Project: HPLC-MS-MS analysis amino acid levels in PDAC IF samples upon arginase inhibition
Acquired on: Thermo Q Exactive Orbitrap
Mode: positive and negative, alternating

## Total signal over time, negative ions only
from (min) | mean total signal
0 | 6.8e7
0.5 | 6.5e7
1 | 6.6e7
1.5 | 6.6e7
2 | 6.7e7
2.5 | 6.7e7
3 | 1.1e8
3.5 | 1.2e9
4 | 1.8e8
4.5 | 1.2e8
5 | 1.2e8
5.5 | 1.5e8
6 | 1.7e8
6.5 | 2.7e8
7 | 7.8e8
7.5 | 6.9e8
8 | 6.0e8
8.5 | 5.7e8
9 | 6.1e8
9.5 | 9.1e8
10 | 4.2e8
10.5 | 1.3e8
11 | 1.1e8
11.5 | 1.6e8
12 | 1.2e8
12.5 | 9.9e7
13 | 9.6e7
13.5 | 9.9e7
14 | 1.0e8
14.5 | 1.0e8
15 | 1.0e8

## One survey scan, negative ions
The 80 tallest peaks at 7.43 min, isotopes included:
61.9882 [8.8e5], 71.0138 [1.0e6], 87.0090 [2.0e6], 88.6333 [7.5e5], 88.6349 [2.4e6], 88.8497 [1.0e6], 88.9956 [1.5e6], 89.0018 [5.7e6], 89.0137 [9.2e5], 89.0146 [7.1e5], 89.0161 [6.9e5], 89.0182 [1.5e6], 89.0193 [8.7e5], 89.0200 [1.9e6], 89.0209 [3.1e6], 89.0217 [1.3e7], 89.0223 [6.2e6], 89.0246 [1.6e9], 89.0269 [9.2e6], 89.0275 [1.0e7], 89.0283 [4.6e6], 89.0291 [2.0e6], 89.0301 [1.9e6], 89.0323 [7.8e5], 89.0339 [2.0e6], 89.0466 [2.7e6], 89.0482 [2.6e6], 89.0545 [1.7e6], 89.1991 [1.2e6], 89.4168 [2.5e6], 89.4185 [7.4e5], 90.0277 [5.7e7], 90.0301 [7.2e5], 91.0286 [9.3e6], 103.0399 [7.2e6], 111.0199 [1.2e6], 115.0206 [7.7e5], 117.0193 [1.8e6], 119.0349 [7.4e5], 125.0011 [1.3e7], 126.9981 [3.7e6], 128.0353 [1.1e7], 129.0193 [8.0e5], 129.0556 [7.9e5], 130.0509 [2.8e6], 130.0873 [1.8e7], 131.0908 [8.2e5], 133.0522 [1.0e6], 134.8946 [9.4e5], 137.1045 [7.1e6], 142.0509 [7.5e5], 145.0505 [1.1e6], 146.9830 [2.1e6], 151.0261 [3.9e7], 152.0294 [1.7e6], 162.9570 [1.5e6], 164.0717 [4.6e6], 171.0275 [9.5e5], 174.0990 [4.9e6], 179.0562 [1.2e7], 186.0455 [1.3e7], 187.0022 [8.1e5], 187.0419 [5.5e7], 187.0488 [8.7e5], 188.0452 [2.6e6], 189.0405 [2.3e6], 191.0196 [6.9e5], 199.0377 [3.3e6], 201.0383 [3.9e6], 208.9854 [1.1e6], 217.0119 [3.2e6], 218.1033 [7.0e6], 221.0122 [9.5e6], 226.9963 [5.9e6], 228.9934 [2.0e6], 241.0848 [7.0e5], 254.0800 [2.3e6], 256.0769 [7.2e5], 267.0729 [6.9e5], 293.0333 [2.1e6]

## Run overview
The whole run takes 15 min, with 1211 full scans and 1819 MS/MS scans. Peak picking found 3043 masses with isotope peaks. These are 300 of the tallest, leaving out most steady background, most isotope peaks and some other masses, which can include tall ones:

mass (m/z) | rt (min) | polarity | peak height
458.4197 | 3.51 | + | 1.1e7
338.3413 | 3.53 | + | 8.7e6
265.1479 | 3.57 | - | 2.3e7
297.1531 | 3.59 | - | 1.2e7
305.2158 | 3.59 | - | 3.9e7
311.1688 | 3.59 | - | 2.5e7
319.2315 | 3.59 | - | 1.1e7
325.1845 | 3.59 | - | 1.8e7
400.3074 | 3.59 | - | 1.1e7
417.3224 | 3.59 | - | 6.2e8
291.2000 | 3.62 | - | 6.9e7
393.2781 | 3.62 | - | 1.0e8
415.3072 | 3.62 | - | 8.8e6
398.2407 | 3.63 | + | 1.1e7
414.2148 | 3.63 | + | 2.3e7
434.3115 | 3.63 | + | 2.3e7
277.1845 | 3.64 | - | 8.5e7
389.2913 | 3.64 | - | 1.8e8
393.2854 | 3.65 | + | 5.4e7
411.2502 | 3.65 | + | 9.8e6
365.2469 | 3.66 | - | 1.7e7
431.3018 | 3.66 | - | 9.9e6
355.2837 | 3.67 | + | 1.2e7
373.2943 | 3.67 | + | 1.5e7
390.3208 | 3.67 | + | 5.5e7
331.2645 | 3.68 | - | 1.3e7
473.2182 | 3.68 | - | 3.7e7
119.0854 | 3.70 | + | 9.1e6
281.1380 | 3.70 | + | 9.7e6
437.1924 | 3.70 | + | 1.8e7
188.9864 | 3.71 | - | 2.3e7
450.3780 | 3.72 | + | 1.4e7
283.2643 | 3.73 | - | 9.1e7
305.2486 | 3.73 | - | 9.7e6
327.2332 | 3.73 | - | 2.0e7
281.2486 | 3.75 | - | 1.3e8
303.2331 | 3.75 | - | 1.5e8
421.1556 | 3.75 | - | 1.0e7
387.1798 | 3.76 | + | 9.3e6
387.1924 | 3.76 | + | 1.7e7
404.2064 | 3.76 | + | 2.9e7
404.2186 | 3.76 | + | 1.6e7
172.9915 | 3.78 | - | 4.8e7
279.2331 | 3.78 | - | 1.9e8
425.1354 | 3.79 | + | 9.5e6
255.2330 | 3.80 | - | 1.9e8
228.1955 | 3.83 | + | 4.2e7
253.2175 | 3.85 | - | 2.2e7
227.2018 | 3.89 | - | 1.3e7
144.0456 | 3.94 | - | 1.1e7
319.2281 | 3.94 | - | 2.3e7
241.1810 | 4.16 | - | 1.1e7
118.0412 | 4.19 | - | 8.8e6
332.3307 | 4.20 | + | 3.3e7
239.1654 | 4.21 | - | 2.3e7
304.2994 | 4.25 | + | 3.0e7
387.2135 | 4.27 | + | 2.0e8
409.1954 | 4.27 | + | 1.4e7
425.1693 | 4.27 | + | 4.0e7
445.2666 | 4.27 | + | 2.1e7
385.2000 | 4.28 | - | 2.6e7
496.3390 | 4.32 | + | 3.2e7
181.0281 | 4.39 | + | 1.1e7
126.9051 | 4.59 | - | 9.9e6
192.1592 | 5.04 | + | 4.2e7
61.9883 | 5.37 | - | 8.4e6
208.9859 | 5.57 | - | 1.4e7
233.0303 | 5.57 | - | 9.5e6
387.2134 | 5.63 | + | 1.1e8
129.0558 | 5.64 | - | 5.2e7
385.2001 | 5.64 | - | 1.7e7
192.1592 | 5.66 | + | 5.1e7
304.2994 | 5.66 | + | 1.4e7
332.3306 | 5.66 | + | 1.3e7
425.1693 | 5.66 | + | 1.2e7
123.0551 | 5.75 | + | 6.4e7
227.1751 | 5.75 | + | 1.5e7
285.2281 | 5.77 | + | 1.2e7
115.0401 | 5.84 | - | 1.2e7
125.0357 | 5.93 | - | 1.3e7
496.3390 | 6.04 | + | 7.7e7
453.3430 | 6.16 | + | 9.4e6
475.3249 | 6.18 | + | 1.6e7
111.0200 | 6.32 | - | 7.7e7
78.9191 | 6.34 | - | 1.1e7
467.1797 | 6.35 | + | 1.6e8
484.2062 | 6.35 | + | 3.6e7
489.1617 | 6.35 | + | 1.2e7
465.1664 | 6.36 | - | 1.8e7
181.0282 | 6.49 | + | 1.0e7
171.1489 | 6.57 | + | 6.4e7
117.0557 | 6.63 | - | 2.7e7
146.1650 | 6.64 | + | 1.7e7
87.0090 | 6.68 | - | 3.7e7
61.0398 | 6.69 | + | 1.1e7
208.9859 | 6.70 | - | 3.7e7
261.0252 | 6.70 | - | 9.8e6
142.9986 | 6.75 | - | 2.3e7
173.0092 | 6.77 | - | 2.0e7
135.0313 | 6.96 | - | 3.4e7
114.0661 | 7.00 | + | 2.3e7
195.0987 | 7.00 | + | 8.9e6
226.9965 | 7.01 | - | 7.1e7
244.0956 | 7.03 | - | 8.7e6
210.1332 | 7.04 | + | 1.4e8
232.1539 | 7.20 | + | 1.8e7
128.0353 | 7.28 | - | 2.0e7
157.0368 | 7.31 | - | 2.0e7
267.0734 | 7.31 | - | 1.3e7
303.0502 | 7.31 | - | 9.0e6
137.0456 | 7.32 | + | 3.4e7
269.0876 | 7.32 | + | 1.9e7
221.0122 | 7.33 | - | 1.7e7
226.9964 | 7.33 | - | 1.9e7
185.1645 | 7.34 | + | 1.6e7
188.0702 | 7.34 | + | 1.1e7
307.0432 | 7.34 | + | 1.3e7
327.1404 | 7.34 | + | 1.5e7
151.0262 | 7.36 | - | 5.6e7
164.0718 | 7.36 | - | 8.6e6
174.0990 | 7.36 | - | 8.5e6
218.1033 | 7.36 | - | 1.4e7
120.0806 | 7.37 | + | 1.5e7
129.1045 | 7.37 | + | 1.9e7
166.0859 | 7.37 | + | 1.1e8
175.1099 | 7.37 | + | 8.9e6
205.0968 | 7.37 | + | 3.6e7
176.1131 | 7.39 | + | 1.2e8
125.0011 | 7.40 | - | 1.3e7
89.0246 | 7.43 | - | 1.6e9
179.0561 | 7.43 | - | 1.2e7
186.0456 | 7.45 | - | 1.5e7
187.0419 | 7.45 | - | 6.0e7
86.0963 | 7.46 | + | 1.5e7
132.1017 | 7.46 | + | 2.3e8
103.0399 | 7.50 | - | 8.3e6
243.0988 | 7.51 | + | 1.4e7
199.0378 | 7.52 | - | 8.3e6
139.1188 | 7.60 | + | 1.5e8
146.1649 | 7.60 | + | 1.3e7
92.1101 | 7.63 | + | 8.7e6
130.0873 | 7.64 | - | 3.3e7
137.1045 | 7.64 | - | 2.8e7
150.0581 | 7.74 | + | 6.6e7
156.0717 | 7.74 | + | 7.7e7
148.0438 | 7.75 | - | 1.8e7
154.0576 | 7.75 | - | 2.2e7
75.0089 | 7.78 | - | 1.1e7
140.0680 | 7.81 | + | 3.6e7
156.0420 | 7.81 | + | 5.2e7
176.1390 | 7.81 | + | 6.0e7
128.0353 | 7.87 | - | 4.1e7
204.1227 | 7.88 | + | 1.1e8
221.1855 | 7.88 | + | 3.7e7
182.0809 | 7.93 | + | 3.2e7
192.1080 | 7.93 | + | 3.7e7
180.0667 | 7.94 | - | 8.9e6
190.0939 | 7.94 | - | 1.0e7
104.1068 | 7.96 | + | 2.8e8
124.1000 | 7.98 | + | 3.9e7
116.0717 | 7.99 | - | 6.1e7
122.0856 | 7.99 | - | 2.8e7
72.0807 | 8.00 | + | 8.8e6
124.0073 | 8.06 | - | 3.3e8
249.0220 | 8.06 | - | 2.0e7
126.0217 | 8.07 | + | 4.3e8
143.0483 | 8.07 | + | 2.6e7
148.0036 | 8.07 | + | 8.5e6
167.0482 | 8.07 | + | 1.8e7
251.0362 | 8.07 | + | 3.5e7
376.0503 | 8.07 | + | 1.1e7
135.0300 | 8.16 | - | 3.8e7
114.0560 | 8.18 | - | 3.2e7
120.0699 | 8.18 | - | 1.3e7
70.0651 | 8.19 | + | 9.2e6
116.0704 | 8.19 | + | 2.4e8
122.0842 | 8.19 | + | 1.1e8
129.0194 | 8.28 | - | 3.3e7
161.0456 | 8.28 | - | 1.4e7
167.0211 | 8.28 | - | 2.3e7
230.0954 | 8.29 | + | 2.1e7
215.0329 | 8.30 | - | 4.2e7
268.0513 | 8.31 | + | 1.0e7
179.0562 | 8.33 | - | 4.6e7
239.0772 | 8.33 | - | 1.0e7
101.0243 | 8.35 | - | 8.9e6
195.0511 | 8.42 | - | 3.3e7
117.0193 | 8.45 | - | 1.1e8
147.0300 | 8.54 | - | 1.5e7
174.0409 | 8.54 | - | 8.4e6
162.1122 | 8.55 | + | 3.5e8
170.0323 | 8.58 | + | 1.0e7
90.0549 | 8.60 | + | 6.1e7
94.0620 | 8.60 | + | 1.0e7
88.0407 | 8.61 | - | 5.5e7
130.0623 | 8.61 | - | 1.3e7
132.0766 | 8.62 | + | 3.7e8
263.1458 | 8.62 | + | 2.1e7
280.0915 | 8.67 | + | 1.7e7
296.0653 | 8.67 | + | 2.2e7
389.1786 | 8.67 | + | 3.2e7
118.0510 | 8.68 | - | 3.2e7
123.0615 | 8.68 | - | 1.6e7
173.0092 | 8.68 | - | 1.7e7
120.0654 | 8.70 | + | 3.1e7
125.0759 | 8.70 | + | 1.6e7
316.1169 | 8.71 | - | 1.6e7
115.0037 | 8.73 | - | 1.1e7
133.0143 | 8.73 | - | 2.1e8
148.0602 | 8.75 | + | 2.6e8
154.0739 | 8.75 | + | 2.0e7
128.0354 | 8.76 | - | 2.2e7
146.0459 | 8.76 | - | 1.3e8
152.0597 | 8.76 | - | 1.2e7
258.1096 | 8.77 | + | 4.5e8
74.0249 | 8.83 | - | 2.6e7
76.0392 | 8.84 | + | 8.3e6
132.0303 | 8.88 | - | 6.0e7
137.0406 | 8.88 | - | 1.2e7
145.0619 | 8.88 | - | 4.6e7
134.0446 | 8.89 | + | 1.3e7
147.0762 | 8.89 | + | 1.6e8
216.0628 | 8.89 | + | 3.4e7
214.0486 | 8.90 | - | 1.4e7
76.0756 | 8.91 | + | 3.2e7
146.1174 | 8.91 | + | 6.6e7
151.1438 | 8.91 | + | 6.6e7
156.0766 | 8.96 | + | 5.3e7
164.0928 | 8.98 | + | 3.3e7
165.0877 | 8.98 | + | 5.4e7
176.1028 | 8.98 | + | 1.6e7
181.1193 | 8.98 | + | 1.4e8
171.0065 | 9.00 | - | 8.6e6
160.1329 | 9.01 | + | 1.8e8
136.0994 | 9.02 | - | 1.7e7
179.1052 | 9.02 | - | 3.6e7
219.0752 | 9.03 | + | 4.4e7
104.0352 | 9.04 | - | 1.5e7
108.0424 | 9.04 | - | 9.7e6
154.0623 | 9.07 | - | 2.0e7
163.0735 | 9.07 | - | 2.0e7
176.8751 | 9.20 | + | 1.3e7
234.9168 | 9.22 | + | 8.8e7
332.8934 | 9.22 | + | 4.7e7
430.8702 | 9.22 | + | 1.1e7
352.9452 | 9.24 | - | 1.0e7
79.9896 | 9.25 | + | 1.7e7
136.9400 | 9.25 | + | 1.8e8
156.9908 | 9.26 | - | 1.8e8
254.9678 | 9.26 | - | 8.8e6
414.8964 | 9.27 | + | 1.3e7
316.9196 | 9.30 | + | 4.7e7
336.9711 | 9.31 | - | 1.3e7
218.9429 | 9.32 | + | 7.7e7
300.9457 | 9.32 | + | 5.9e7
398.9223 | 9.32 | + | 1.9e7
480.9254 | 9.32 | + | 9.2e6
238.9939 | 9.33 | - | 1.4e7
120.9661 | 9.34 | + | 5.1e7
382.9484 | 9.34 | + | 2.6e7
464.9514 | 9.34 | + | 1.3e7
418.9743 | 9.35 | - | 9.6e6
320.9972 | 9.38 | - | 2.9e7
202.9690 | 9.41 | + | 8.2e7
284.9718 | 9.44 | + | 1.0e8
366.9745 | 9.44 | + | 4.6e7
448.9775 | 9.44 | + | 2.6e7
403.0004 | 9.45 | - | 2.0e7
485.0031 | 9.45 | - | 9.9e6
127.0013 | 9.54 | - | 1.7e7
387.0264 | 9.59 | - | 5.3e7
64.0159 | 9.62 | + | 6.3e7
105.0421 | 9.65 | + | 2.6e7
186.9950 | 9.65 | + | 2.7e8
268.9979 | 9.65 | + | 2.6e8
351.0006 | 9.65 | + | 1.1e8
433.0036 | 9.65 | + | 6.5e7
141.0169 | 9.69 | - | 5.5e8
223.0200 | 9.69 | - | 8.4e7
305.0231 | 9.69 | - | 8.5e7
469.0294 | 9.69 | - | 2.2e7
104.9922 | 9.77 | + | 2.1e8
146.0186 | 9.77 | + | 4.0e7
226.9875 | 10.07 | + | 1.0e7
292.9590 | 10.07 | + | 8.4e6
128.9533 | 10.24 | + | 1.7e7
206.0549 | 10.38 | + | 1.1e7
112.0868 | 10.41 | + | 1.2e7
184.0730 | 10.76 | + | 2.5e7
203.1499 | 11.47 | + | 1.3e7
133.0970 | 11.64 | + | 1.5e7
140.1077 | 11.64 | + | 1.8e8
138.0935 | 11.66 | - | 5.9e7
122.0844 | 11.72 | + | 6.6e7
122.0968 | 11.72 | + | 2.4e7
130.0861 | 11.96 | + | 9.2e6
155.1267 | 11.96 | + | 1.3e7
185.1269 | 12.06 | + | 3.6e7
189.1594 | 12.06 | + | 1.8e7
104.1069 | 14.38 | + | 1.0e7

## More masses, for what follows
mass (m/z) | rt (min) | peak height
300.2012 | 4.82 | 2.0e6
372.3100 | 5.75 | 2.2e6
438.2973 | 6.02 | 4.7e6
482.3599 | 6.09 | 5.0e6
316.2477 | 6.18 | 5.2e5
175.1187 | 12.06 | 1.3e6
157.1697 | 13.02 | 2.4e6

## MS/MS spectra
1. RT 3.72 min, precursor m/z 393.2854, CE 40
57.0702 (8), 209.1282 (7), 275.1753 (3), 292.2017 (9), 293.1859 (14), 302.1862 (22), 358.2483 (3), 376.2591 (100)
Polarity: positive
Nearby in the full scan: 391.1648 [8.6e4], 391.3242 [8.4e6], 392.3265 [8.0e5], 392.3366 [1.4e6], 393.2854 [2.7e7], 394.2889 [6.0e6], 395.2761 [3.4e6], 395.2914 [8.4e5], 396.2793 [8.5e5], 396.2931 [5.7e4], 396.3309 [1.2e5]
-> Tentatively CC(C)(C)C(=O)Nc1cc(NC(=O)C(C)(C)C)cc(NC(=O)C(C)(C)C)c1 (C21H33N3O3, [M+NH4]+). Class: Benzene and substituted derivatives.
Ranked candidates for C21H33N3O3 [M+NH4]+:
  CC(C)(C)C(=O)Nc1cc(NC(=O)C(C)(C)C)cc(NC(=O)C(C)(C)C)c1, p=65%
  N-[3,5-bis(2-methylbutanoylamino)phenyl]-2-methylbutanamide, CCC(C)C(=O)Nc1cc(NC(=O)C(C)CC)cc(NC(=O)C(C)CC)c1, p=5%
  other, p=30%
Annotated peaks:
  376.2591 C21H34N3O3+ (loss of NH3)
  293.1859 C16H25N2O3+
  292.2017 C16H26N3O2+
  209.1282 C11H17N2O2+
  57.0702 C4H9+

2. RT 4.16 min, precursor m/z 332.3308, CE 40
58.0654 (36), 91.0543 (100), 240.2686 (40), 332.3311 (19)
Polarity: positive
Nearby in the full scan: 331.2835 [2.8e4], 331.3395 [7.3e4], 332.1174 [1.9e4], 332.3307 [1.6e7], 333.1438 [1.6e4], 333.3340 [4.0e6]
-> Benzyl-dimethyl-tetradecylammonium, CCCCCCCCCCCCCC[N+](C)(C)Cc1ccccc1 or a close isomer (C23H42N, [M]+). Class: Benzene and substituted derivatives.
Annotated peaks:
  332.3311 C23H42N+ (precursor)
  240.2686 C16H34N+ (loss of C7H8)
  91.0543 C7H7+
  58.0654 C3H8N+

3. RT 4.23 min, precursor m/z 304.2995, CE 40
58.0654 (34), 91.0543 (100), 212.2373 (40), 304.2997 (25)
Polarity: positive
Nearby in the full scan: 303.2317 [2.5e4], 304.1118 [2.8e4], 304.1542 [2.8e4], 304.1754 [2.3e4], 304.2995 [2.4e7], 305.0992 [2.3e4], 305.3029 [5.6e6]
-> [M]+ of C21H38N; a weak lead is Benzododecinium, CCCCCCCCCCCC[N+](C)(C)Cc1ccccc1 or something close to it. Class: Benzene and substituted derivatives.
Annotated peaks:
  304.2997 C21H38N+ (precursor)
  212.2373 C14H30N+ (loss of C7H8)
  91.0543 C7H7+
  58.0654 C3H8N+

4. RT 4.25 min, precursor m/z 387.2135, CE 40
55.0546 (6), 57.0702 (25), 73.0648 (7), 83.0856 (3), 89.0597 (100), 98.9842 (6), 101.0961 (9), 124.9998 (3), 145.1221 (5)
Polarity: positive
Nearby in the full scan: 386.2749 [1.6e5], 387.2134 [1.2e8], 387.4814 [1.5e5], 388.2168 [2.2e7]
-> Tentatively bis[2-(2-butoxyethoxy)ethyl] hydrogen phosphate, CCCCOCCOCCOP(=O)(O)OCCOCCOCCCC (C16H35O8P, [M+H]+). Class: Organic phosphoric acids and derivatives.
Ranked candidates for C16H35O8P [M+H]+:
  bis[2-(2-butoxyethoxy)ethyl] hydrogen phosphate, CCCCOCCOCCOP(=O)(O)OCCOCCOCCCC, p=70%
  other, p=30%
Annotated peaks:
  145.1221 C8H17O2+
  101.0961 C6H13O+
  98.9842 H4O4P+
  89.0597 C4H9O2+
  73.0648 C4H9O+
  57.0702 C4H9+
  55.0546 C4H7+

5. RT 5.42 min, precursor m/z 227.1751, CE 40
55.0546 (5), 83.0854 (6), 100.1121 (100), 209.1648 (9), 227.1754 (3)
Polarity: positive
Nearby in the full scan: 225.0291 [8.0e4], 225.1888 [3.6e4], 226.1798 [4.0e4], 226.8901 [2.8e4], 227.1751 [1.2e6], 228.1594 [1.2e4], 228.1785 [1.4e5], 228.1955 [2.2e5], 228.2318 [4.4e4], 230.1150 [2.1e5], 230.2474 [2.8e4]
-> Tentatively 1,8-diazacyclotetradecane-2,7-dione, O=C1CCCCC(=O)NCCCCCCN1 (C12H22N2O2, [M+H]+).
Ranked candidates for C12H22N2O2 [M+H]+:
  1,8-diazacyclotetradecane-2,7-dione, O=C1CCCCC(=O)NCCCCCCN1, p=64%
  other, p=36%
Annotated peaks:
  227.1754 C12H23N2O2+ (precursor)
  209.1648 C12H21N2O+ (loss of H2O)
  100.1121 C6H14N+
  83.0854 C6H11+
  55.0546 C4H7+

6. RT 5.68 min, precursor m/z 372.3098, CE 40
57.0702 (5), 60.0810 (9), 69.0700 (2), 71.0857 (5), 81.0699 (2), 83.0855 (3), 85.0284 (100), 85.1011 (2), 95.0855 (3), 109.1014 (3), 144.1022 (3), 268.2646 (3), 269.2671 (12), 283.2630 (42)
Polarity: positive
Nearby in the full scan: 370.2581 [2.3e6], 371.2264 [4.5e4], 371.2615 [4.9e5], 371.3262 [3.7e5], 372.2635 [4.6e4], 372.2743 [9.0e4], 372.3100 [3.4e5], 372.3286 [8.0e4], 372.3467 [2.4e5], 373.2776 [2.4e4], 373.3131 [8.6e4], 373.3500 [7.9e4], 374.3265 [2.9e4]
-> Level 3: C21H41NO4 | [M+H]+ | CAR 14:0 or isomer. Class: acylcarnitine.
Annotated peaks:
  144.1022 C7H14NO2+
  109.1014 C8H13+
  95.0855 C7H11+
  85.0284 C4H5O2+
  81.0699 C6H9+
  71.0857 C5H11+
  60.0810 C3H10N+
  57.0702 C4H9+

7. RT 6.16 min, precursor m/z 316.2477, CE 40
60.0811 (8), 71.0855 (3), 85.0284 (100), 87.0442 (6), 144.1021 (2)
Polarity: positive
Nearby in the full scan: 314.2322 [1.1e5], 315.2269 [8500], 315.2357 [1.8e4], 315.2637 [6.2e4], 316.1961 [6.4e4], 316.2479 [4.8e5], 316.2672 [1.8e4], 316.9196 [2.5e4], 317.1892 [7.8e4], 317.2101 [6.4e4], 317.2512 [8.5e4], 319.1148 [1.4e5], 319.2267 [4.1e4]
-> [M+H]+ of CAR 10:0, C17H33NO4; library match, given at the level the spectrum supports.
Annotated peaks:
  144.1021 C7H14NO2+
  85.0284 C4H5O2+
  71.0855 C5H11+
  60.0811 C3H10N+

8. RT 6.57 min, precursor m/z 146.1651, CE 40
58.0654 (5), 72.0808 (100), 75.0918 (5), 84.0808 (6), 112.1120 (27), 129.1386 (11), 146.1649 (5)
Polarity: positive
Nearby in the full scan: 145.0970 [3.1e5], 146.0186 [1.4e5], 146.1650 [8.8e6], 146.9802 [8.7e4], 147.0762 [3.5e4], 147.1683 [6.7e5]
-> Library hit: spermidine; C7H19N3; [M+H]+; NCCCCNCCCN. Belongs to Organic nitrogen compounds > Organonitrogen compounds.
Annotated peaks:
  146.1649 C7H20N3+ (precursor)
  129.1386 C7H17N2+ (loss of NH3)
  75.0918 C3H11N2+ (loss of C4H9N)
  72.0808 C4H10N+ (piece *CCCCN)
  58.0654 C3H8N+ (loss of C4H12N2)

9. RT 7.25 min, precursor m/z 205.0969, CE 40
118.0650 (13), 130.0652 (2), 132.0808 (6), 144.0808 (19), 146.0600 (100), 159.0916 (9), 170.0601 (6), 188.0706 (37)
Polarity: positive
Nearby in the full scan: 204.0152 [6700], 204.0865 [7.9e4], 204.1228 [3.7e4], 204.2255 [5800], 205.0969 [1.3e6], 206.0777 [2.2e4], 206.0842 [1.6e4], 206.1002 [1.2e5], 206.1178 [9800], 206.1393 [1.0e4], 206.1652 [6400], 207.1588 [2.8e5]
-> Neutral formula C11H12N2O2 ([M+H]+); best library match Tryptophan, SMILES NC(Cc1c[nH]c2ccccc12)C(=O)O. (Organoheterocyclic compounds > Indoles and derivatives).
Annotated peaks:
  188.0706 C11H10NO2+ (loss of NH3)
  170.0601 C11H8NO+ (loss of H2O + NH3)
  159.0916 C10H11N2+ tryptophan immonium
  146.0600 C9H8NO+ (loss of C2H5NO)
  144.0808 C10H10N+ (loss of CH3NO2)
  132.0808 C9H10N+ (piece *Cc1c[nH]c2ccccc12)
  130.0652 C9H8N+ indolylmethyl (quinolinium)
  118.0650 C8H8N+ (piece *c1c[nH]c2ccccc12)

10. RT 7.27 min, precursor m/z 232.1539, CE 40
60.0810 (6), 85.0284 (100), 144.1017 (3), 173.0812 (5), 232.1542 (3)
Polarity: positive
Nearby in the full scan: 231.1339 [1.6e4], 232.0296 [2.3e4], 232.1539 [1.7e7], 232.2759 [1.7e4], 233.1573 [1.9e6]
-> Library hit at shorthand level: CAR 4:0 | C11H22NO4 | [M]+. Class: acylcarnitine.
Annotated peaks:
  232.1542 C11H22NO4+ (precursor)
  173.0812 C8H13O4+ (loss of C3H9N)
  144.1017 C7H14NO2+ (loss of C4H8O2)
  85.0284 C4H5O2+
  60.0810 C3H10N+

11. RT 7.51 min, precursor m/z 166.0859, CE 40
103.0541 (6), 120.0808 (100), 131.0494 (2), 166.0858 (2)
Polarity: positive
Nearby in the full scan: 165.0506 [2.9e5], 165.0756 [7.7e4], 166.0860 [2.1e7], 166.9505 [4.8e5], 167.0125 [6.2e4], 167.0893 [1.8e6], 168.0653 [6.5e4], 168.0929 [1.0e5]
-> [M+H]+, C9H11NO2, NC(Cc1ccccc1)C(=O)O, Phenylalanine [level 2]. Compound class: Carboxylic acids and derivatives.
Annotated peaks:
  166.0858 C9H12NO2+ (precursor)
  131.0494 C9H7O+ (loss of H2O + NH3)
  120.0808 C8H10N+ (loss of CH2O2)
  103.0541 C8H7+ (loss of CH5NO2)

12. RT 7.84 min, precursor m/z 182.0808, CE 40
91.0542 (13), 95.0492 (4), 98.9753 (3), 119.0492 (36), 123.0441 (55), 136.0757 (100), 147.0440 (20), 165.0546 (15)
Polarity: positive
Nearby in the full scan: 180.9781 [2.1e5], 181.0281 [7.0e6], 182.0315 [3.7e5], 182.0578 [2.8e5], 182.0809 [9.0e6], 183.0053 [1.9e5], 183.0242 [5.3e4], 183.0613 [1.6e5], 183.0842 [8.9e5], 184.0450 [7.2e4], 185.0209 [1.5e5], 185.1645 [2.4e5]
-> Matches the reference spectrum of Tyrosine. Formula C9H11NO3, ion [M+H]+, structure NC(Cc1ccc(O)cc1)C(=O)O. Class: Organic acids and derivatives > Carboxylic acids and derivatives.
Annotated peaks:
  165.0546 C9H9O3+ (loss of NH3)
  147.0440 C9H7O2+ (loss of H2O + NH3)
  136.0757 C8H10NO+ (loss of CH2O2)
  123.0441 C7H7O2+ (loss of C2H5NO)
  119.0492 C8H7O+ (loss of CH5NO2)
  95.0492 C6H7O+ (loss of C3H5NO2)
  91.0542 C7H7+ (loss of C2H5NO3)

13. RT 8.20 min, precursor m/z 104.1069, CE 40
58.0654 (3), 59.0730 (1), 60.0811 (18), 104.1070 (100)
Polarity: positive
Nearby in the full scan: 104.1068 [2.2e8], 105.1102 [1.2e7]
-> Choline, C[N+](C)(C)CCO; C5H14NO, [M]+. No standard was run. Class: Organonitrogen compounds.
Ranked candidates for C5H14NO [M]+:
  Choline, C[N+](C)(C)CCO, p=93%
  other, p=7%
Annotated peaks:
  104.1070 C5H14NO+ (precursor)
  60.0811 C3H10N+ protonated trimethylamine
  58.0654 C3H8N+ dimethyliminium

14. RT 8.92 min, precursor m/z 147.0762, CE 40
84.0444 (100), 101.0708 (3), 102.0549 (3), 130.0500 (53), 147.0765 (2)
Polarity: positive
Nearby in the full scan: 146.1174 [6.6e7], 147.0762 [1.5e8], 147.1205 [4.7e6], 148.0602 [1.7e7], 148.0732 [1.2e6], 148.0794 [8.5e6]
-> Putatively Glutamine (C5H10N2O3, [M+H]+): N=C(O)CCC(N)C(=O)O. Compound class: Organic acids and derivatives > Carboxylic acids and derivatives.
Annotated peaks:
  147.0765 C5H11N2O3+ (precursor)
  130.0500 C5H8NO3+ (loss of NH3)
  102.0549 C4H8NO2+ (loss of CH3NO)
  101.0708 C4H9N2O+ (loss of CH2O2)
  84.0444 C4H6NO+ (loss of CH5NO2)

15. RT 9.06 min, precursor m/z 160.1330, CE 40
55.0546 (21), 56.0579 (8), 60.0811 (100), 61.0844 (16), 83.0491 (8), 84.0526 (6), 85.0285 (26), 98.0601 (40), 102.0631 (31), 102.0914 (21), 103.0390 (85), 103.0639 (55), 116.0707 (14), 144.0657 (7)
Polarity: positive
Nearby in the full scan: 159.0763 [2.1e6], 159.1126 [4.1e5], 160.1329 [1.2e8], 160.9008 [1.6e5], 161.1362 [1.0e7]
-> Tentatively (2-hydroxy-4-oxopentyl)-trimethylazanium, CC(=O)CC(O)C[N+](C)(C)C (C8H18NO2, [M]+). Class: Organonitrogen compounds.
Ranked candidates:
  (2-hydroxy-4-oxopentyl)-trimethylazanium, CC(=O)CC(O)C[N+](C)(C)C as [M]+, p=52%
  4-aminovaleric acid betaine, CC(CCC(=O)[O-])[N+](C)(C)C as [M+H]+, p=4%
  other, p=44%
Annotated peaks:
  116.0707 C5H10NO2+ (loss of C3H8)
  102.0914 C5H12NO+ (loss of C3H6O)
  98.0601 C5H8NO+
  85.0285 C4H5O2+
  83.0491 C5H7O+
  60.0811 C3H10N+
  55.0546 C4H7+

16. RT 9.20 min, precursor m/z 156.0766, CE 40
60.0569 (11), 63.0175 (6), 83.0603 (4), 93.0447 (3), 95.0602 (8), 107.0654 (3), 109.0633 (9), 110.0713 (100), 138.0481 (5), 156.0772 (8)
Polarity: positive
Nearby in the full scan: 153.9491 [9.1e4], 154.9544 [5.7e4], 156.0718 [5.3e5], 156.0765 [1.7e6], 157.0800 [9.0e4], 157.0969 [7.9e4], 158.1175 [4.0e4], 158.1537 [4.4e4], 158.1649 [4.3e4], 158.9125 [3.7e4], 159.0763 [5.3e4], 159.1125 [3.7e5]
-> Neutral formula C6H9N3O2 ([M+H]+); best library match histidine, SMILES NC(Cc1cnc[nH]1)C(=O)O.
Annotated peaks:
  156.0772 C6H10N3O2+ (precursor)
  110.0713 C5H8N3+ histidine immonium
  95.0602 C5H7N2+ (loss of CH3NO2)
  93.0447 C5H5N2+ (loss of CH5NO2)
  83.0603 C4H7N2+ (piece *Cc1cnc[nH]1)

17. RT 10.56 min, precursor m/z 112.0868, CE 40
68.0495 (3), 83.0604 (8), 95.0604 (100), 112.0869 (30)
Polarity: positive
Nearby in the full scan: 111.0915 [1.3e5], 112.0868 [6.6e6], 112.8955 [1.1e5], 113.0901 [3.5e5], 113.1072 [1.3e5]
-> Histamine, NCCc1c[nH]cn1; C5H9N3, [M+H]+. No standard was run.
Ranked candidates for C5H9N3 [M+H]+:
  Histamine, NCCc1c[nH]cn1, p=97%
  other, p=3%
Annotated peaks:
  112.0869 C5H10N3+ (precursor)
  95.0604 C5H7N2+ (loss of NH3)
  83.0604 C4H7N2+ (loss of CH3N)

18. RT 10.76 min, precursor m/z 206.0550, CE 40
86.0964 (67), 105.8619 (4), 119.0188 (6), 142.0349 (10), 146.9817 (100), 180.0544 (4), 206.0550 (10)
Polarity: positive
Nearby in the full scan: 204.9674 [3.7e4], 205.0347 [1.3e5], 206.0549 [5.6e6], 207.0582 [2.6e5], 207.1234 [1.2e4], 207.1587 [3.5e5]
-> Likely Phosphocholine, C[N+](C)(C)CCOP(=O)([O-])O (C5H14NO4P, [M+Na]+).
Ranked candidates for C5H14NO4P [M+Na]+:
  Phosphocholine, C[N+](C)(C)CCOP(=O)([O-])O, p=81%
  other, p=19%
Annotated peaks:
  206.0550 C5H14NNaO4P+ (precursor)
  146.9817 C2H5NaO4P+ (loss of C3H9N)
  86.0964 C5H12N+

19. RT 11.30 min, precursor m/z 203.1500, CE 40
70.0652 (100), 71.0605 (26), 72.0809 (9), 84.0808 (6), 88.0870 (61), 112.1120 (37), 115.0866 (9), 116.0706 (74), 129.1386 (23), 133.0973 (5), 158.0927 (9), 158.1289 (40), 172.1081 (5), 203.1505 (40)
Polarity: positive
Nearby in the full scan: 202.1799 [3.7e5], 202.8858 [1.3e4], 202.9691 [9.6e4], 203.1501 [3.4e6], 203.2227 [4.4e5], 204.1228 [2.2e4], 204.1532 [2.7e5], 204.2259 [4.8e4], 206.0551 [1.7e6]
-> Tentatively Symmetric dimethylarginine, CN=C(NC)NCCCC(N)C(=O)O (C8H18N4O2, [M+H]+). Class: Carboxylic acids and derivatives.
Ranked candidates for C8H18N4O2 [M+H]+:
  Symmetric dimethylarginine, CN=C(NC)NCCCC(N)C(=O)O, p=52%
  N,N-dimethylarginine, [H]N=C(NCCCC(N)C(=O)O)N(C)C, p=12%
  other, p=36%
Annotated peaks:
  203.1505 C8H19N4O2+ (precursor)
  172.1081 C7H14N3O2+ (loss of CH5N)
  158.1289 C7H16N3O+ (loss of CH3NO)
  158.0927 C6H12N3O2+ (loss of C2H7N)
  133.0973 C5H13N2O2+ (loss of C3H6N2)
  129.1386 C7H17N2+ (loss of CH2N2O2)
  116.0706 C5H10NO2+ (loss of C3H9N3)
  115.0866 C5H11N2O+ (loss of C3H8N2O)
  112.1120 C7H14N+ (loss of CH5N3O2)
  88.0870 C3H10N3+
  84.0808 C5H10N+
  72.0809 C4H10N+
  71.0605 C3H7N2+
  70.0652 C4H8N+

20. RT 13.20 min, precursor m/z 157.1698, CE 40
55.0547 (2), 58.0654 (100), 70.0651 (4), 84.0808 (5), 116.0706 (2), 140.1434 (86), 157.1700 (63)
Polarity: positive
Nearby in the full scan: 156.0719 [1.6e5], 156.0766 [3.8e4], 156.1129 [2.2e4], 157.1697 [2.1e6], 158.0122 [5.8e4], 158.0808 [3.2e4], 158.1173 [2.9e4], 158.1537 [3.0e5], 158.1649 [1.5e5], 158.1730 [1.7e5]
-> [M+H]+ of 4-Amino-2,2,6,6-tetramethylpyridine (C9H20N2); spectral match. CC1(C)CC(N)CC(C)(C)N1.
Annotated peaks:
  157.1700 C9H21N2+ (precursor)
  140.1434 C9H18N+ (loss of NH3)
  84.0808 C5H10N+ tetrahydropyridinium (piperidine type)
  58.0654 C3H8N+ (loss of C6H13N)
  55.0547 C4H7+

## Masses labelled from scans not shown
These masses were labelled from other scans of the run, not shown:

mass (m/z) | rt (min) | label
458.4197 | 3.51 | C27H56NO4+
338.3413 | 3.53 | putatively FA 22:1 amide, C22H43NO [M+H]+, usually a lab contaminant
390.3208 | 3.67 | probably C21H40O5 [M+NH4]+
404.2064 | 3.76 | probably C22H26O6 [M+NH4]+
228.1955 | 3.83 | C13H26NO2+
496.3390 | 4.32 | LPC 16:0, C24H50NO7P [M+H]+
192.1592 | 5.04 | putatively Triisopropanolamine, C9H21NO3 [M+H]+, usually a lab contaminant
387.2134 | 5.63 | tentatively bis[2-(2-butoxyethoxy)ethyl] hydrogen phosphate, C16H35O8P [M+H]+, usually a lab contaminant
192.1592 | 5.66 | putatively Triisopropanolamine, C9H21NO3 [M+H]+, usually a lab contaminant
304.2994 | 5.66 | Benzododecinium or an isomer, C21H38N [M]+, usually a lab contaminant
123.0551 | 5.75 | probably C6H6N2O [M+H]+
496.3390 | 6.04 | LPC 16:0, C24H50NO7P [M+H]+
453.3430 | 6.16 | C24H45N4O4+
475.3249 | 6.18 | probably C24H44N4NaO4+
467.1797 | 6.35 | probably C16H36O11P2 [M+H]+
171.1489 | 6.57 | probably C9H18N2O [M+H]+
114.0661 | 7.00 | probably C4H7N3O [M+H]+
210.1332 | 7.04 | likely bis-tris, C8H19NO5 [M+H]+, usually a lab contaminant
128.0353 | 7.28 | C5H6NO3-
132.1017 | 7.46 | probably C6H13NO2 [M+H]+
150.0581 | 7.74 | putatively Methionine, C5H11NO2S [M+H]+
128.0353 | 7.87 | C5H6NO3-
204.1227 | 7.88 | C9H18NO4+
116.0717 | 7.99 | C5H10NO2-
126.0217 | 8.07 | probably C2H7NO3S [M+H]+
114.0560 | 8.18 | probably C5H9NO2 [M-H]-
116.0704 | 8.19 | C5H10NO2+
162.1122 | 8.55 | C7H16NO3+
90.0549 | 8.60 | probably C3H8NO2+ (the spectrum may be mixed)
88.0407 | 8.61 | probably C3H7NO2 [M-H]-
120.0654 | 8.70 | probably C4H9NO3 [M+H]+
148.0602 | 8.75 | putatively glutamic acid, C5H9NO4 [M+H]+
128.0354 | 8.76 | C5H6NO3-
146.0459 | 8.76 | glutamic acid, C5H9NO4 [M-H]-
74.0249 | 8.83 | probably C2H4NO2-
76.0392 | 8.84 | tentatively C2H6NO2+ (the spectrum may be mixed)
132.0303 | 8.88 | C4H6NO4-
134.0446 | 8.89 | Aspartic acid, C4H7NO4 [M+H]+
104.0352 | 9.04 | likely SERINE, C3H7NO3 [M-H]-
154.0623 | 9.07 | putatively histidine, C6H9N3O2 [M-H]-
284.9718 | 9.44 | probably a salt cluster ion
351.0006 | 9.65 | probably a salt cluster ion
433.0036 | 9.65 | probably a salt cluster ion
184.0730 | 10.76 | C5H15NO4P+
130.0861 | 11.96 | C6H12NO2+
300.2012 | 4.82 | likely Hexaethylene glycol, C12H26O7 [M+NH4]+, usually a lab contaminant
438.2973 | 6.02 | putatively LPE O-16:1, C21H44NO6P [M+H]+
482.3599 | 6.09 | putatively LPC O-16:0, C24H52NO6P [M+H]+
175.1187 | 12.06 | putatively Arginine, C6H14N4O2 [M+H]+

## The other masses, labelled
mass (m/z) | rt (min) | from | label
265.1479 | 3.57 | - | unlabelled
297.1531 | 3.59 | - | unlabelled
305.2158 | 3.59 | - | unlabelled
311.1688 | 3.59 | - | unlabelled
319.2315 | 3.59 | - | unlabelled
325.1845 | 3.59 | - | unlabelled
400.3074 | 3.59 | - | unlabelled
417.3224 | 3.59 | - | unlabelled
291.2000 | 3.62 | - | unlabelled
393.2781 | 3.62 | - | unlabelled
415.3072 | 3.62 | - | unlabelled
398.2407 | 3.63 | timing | probably [M+Na]+ of the molecule that gives 393.2854 (C21H33N3O3), usually a lab contaminant
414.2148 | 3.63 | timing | probably [M+K]+ of the molecule that gives 393.2854 (C21H33N3O3), usually a lab contaminant
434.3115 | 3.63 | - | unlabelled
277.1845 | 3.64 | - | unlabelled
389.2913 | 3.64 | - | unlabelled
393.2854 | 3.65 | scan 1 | tentatively CC(C)(C)C(=O)Nc1cc(NC(=O)C(C)(C)C)cc(NC(=O)C(C)(C)C)c1, C21H33N3O3 [M+NH4]+, usually a lab contaminant
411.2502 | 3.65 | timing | probably [M+K]+ of the molecule that gives 390.3208 (C21H40O5)
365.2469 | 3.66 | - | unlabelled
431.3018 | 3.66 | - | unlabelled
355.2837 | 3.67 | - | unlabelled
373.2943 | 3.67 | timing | probably [M+H]+ of the molecule that gives 390.3208 (C21H40O5)
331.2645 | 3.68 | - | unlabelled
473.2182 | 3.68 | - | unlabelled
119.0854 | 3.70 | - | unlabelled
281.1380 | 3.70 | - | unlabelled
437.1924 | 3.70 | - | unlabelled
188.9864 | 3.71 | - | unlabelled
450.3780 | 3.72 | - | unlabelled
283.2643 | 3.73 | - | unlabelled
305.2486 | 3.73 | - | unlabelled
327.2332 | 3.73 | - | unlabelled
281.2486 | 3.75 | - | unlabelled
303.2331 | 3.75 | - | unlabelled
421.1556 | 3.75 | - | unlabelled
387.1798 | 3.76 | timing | probably [M+H]+ of the molecule that gives 404.2064 (C22H26O6)
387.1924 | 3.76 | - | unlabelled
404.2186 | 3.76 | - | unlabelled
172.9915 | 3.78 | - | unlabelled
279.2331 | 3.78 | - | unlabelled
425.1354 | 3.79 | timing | probably [M+K]+ of the molecule that gives 404.2064 (C22H26O6)
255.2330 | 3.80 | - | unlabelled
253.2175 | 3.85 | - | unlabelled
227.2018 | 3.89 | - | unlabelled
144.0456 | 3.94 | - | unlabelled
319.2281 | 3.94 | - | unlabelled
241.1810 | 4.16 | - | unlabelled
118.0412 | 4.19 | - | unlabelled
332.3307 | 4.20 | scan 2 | Benzyl-dimethyl-tetradecylammonium or an isomer, C23H42N [M]+, usually a lab contaminant
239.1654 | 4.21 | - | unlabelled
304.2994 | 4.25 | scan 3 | tentatively Benzododecinium or an isomer, C21H38N [M]+, usually a lab contaminant
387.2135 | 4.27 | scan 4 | tentatively bis[2-(2-butoxyethoxy)ethyl] hydrogen phosphate, C16H35O8P [M+H]+, usually a lab contaminant
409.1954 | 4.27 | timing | probably [M+Na]+ of the molecule that gives 387.2135 (C16H35O8P), usually a lab contaminant
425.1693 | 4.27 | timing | probably [M+K]+ of the molecule that gives 387.2135 (C16H35O8P), usually a lab contaminant
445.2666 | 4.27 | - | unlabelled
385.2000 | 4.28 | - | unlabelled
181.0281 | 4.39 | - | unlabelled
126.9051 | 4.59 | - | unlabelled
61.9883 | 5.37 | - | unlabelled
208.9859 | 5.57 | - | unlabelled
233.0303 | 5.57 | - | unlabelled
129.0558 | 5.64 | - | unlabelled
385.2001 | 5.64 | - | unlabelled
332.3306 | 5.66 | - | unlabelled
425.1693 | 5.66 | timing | probably [M+K]+ of the molecule that gives 387.2134 (C16H35O8P), usually a lab contaminant
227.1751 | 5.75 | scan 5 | tentatively 1,8-diazacyclotetradecane-2,7-dione, C12H22N2O2 [M+H]+, usually a lab contaminant
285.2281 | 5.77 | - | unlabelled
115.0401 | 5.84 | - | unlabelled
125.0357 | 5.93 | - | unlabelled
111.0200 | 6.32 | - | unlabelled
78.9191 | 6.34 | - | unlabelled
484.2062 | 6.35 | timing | probably [M+NH4]+ of the molecule that gives 467.1797 (C16H36O11P2)
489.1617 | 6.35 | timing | probably [M+Na]+ of the molecule that gives 467.1797 (C16H36O11P2)
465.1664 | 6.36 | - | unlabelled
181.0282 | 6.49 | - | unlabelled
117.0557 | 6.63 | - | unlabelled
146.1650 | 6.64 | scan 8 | putatively spermidine, C7H19N3 [M+H]+
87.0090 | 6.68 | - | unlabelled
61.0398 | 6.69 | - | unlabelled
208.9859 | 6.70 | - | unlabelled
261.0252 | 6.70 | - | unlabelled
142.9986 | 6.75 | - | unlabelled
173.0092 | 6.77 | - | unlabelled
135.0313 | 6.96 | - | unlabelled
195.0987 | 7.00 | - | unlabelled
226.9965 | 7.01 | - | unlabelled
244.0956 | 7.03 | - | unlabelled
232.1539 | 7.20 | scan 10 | putatively CAR 4:0, C11H22NO4 [M]+
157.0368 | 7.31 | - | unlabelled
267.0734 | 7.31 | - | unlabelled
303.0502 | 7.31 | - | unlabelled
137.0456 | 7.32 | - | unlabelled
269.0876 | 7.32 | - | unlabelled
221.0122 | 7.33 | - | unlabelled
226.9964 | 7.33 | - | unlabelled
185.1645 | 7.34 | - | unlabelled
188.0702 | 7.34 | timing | probably [M+H-NH3]+ of the molecule that gives 205.0968 (putatively Tryptophan)
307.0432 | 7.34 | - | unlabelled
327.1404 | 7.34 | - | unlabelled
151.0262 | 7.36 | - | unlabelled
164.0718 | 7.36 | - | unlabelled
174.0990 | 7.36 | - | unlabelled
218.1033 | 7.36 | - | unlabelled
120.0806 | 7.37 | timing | probably an in-source fragment of the molecule that gives 166.0859 (putatively Phenylalanine)
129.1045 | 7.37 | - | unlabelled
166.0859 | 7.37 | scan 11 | putatively Phenylalanine, C9H11NO2 [M+H]+
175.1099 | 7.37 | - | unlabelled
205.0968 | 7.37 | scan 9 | putatively Tryptophan, C11H12N2O2 [M+H]+
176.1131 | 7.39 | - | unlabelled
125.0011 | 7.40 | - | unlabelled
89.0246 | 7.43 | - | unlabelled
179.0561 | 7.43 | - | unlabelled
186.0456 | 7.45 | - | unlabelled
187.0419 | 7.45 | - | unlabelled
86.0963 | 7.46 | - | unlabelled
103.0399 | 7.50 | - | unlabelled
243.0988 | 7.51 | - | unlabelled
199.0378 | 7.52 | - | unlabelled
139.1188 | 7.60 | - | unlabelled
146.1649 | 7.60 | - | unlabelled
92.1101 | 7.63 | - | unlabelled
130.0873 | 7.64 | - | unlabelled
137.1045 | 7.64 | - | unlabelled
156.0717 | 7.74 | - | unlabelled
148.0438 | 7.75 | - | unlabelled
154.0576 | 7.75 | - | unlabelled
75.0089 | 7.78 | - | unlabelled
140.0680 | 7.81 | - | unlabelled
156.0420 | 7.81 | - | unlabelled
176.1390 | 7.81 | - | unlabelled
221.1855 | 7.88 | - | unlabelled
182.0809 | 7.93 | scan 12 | putatively Tyrosine, C9H11NO3 [M+H]+
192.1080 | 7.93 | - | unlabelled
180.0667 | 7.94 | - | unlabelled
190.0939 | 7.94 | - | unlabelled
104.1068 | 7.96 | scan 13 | Choline, C5H14NO [M]+
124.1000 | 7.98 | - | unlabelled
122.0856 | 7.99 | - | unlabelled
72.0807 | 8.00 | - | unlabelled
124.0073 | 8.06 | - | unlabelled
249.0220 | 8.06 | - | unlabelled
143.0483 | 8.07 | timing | probably [M+NH4]+ of the molecule that gives 126.0217 (C2H7NO3S)
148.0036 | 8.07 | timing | probably [M+Na]+ of the molecule that gives 126.0217 (C2H7NO3S)
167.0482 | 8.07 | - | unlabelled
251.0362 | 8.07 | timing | probably [2M+H]+ of the molecule that gives 126.0217 (C2H7NO3S)
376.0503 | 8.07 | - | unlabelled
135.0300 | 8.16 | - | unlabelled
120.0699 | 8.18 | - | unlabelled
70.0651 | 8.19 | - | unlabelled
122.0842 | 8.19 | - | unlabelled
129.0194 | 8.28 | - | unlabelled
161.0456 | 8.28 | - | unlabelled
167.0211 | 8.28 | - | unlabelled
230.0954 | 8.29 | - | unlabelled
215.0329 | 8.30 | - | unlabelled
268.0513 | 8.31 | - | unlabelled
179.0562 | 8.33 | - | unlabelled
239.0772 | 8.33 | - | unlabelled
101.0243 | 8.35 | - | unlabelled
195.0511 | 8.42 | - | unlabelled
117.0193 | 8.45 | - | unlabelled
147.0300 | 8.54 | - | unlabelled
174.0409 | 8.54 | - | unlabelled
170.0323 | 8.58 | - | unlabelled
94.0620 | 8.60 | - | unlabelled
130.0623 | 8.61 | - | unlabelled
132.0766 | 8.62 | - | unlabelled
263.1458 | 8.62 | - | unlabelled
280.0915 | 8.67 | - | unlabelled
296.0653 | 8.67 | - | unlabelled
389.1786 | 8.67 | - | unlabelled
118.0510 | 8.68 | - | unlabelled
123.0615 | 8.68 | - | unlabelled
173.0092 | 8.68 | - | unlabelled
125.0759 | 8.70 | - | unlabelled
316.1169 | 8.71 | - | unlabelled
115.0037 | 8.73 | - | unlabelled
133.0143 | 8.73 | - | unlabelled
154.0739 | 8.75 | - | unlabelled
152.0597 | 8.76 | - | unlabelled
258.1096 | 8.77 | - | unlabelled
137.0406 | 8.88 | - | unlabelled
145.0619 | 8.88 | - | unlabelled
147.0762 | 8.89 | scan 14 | putatively Glutamine, C5H10N2O3 [M+H]+
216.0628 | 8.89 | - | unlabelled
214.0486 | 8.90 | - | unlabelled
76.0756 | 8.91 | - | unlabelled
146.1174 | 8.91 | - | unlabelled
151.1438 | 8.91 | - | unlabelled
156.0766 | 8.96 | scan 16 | putatively histidine, C6H9N3O2 [M+H]+
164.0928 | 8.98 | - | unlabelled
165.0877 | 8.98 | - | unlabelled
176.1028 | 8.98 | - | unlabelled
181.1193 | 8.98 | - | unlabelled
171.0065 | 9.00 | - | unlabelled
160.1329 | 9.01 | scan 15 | tentatively (2-hydroxy-4-oxopentyl)-trimethylazanium, C8H18NO2 [M]+
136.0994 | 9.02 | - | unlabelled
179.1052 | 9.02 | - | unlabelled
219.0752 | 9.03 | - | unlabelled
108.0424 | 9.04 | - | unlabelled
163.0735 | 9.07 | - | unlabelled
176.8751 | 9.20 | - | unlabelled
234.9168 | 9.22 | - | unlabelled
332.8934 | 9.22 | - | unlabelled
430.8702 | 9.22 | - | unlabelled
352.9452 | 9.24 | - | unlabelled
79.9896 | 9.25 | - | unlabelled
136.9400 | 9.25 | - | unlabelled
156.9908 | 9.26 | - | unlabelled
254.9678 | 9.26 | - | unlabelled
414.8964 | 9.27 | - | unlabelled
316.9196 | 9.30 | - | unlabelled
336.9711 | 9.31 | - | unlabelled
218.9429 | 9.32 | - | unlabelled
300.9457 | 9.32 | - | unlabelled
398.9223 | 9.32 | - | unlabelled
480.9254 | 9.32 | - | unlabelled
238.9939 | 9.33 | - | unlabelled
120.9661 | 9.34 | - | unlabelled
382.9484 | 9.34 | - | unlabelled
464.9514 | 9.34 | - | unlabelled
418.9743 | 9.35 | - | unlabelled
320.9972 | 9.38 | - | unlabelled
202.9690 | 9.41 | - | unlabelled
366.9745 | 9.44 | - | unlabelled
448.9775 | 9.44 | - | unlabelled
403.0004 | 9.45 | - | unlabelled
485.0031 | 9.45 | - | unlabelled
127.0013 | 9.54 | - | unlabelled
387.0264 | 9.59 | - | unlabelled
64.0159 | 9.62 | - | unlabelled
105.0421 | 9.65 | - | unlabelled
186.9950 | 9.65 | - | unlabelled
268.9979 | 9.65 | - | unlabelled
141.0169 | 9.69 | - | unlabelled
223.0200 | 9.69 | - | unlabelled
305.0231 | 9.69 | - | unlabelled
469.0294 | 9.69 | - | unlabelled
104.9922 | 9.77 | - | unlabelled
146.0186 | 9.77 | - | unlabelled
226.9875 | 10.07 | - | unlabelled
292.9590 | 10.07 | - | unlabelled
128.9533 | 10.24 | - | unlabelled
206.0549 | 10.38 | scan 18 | likely Phosphocholine, C5H14NO4P [M+Na]+
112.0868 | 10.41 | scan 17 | Histamine, C5H9N3 [M+H]+
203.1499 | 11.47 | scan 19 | tentatively Symmetric dimethylarginine, C8H18N4O2 [M+H]+
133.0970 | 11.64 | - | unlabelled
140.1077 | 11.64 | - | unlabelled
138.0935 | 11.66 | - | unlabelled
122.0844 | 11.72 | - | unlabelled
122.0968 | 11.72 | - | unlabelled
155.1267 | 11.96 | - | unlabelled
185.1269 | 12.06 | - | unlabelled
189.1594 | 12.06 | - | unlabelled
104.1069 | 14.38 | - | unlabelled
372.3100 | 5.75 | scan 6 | tentatively CAR 14:0 or an isomer, C21H41NO4 [M+H]+
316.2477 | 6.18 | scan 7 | putatively CAR 10:0, C17H33NO4 [M+H]+
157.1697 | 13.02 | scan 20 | putatively 4-Amino-2,2,6,6-tetramethylpyridine, C9H20N2 [M+H]+, usually a lab contaminant

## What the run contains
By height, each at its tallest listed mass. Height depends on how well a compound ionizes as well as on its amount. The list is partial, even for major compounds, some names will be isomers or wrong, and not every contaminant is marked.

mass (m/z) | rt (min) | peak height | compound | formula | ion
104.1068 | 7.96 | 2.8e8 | Choline | C5H14NO | [M]+
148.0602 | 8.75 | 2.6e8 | putatively glutamic acid | C5H9NO4 | [M+H]+
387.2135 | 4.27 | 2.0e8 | tentatively bis[2-(2-butoxyethoxy)ethyl] hydrogen phosphate, usually a lab contaminant | C16H35O8P | [M+H]+
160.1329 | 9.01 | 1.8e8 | tentatively (2-hydroxy-4-oxopentyl)-trimethylazanium | C8H18NO2 | [M]+
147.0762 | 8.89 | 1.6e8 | putatively Glutamine | C5H10N2O3 | [M+H]+
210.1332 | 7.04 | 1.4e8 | likely bis-tris, usually a lab contaminant | C8H19NO5 | [M+H]+
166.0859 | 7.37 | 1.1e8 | putatively Phenylalanine | C9H11NO2 | [M+H]+
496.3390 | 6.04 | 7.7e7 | LPC 16:0 | C24H50NO7P | [M+H]+
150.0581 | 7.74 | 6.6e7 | putatively Methionine | C5H11NO2S | [M+H]+
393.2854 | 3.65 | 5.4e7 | tentatively CC(C)(C)C(=O)Nc1cc(NC(=O)C(C)(C)C)cc(NC(=O)C(C)(C)C)c1, usually a lab contaminant | C21H33N3O3 | [M+NH4]+
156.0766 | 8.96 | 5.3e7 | putatively histidine | C6H9N3O2 | [M+H]+
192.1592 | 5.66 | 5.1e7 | putatively Triisopropanolamine, usually a lab contaminant | C9H21NO3 | [M+H]+
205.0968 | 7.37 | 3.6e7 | putatively Tryptophan | C11H12N2O2 | [M+H]+
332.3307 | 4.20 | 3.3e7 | Benzyl-dimethyl-tetradecylammonium or an isomer, usually a lab contaminant | C23H42N | [M]+
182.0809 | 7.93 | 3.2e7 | putatively Tyrosine | C9H11NO3 | [M+H]+
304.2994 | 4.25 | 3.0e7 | tentatively Benzododecinium or an isomer, usually a lab contaminant | C21H38N | [M]+
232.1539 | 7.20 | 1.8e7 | putatively CAR 4:0 | C11H22NO4 | [M]+
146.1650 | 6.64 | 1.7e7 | putatively spermidine | C7H19N3 | [M+H]+
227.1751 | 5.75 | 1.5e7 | tentatively 1,8-diazacyclotetradecane-2,7-dione, usually a lab contaminant | C12H22N2O2 | [M+H]+
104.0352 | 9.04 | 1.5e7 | likely SERINE | C3H7NO3 | [M-H]-
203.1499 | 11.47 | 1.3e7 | tentatively Symmetric dimethylarginine | C8H18N4O2 | [M+H]+
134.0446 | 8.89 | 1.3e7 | Aspartic acid | C4H7NO4 | [M+H]+
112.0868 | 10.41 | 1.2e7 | Histamine | C5H9N3 | [M+H]+
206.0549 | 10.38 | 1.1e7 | likely Phosphocholine | C5H14NO4P | [M+Na]+
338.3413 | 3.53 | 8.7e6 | putatively FA 22:1 amide, usually a lab contaminant | C22H43NO | [M+H]+
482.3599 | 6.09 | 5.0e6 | putatively LPC O-16:0 | C24H52NO6P | [M+H]+
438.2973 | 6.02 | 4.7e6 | putatively LPE O-16:1 | C21H44NO6P | [M+H]+
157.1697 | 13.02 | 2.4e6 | putatively 4-Amino-2,2,6,6-tetramethylpyridine, usually a lab contaminant | C9H20N2 | [M+H]+
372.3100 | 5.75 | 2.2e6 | tentatively CAR 14:0 or an isomer | C21H41NO4 | [M+H]+
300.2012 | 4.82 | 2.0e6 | likely Hexaethylene glycol, usually a lab contaminant | C12H26O7 | [M+NH4]+
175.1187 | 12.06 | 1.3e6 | putatively Arginine | C6H14N4O2 | [M+H]+
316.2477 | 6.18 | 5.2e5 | putatively CAR 10:0 | C17H33NO4 | [M+H]+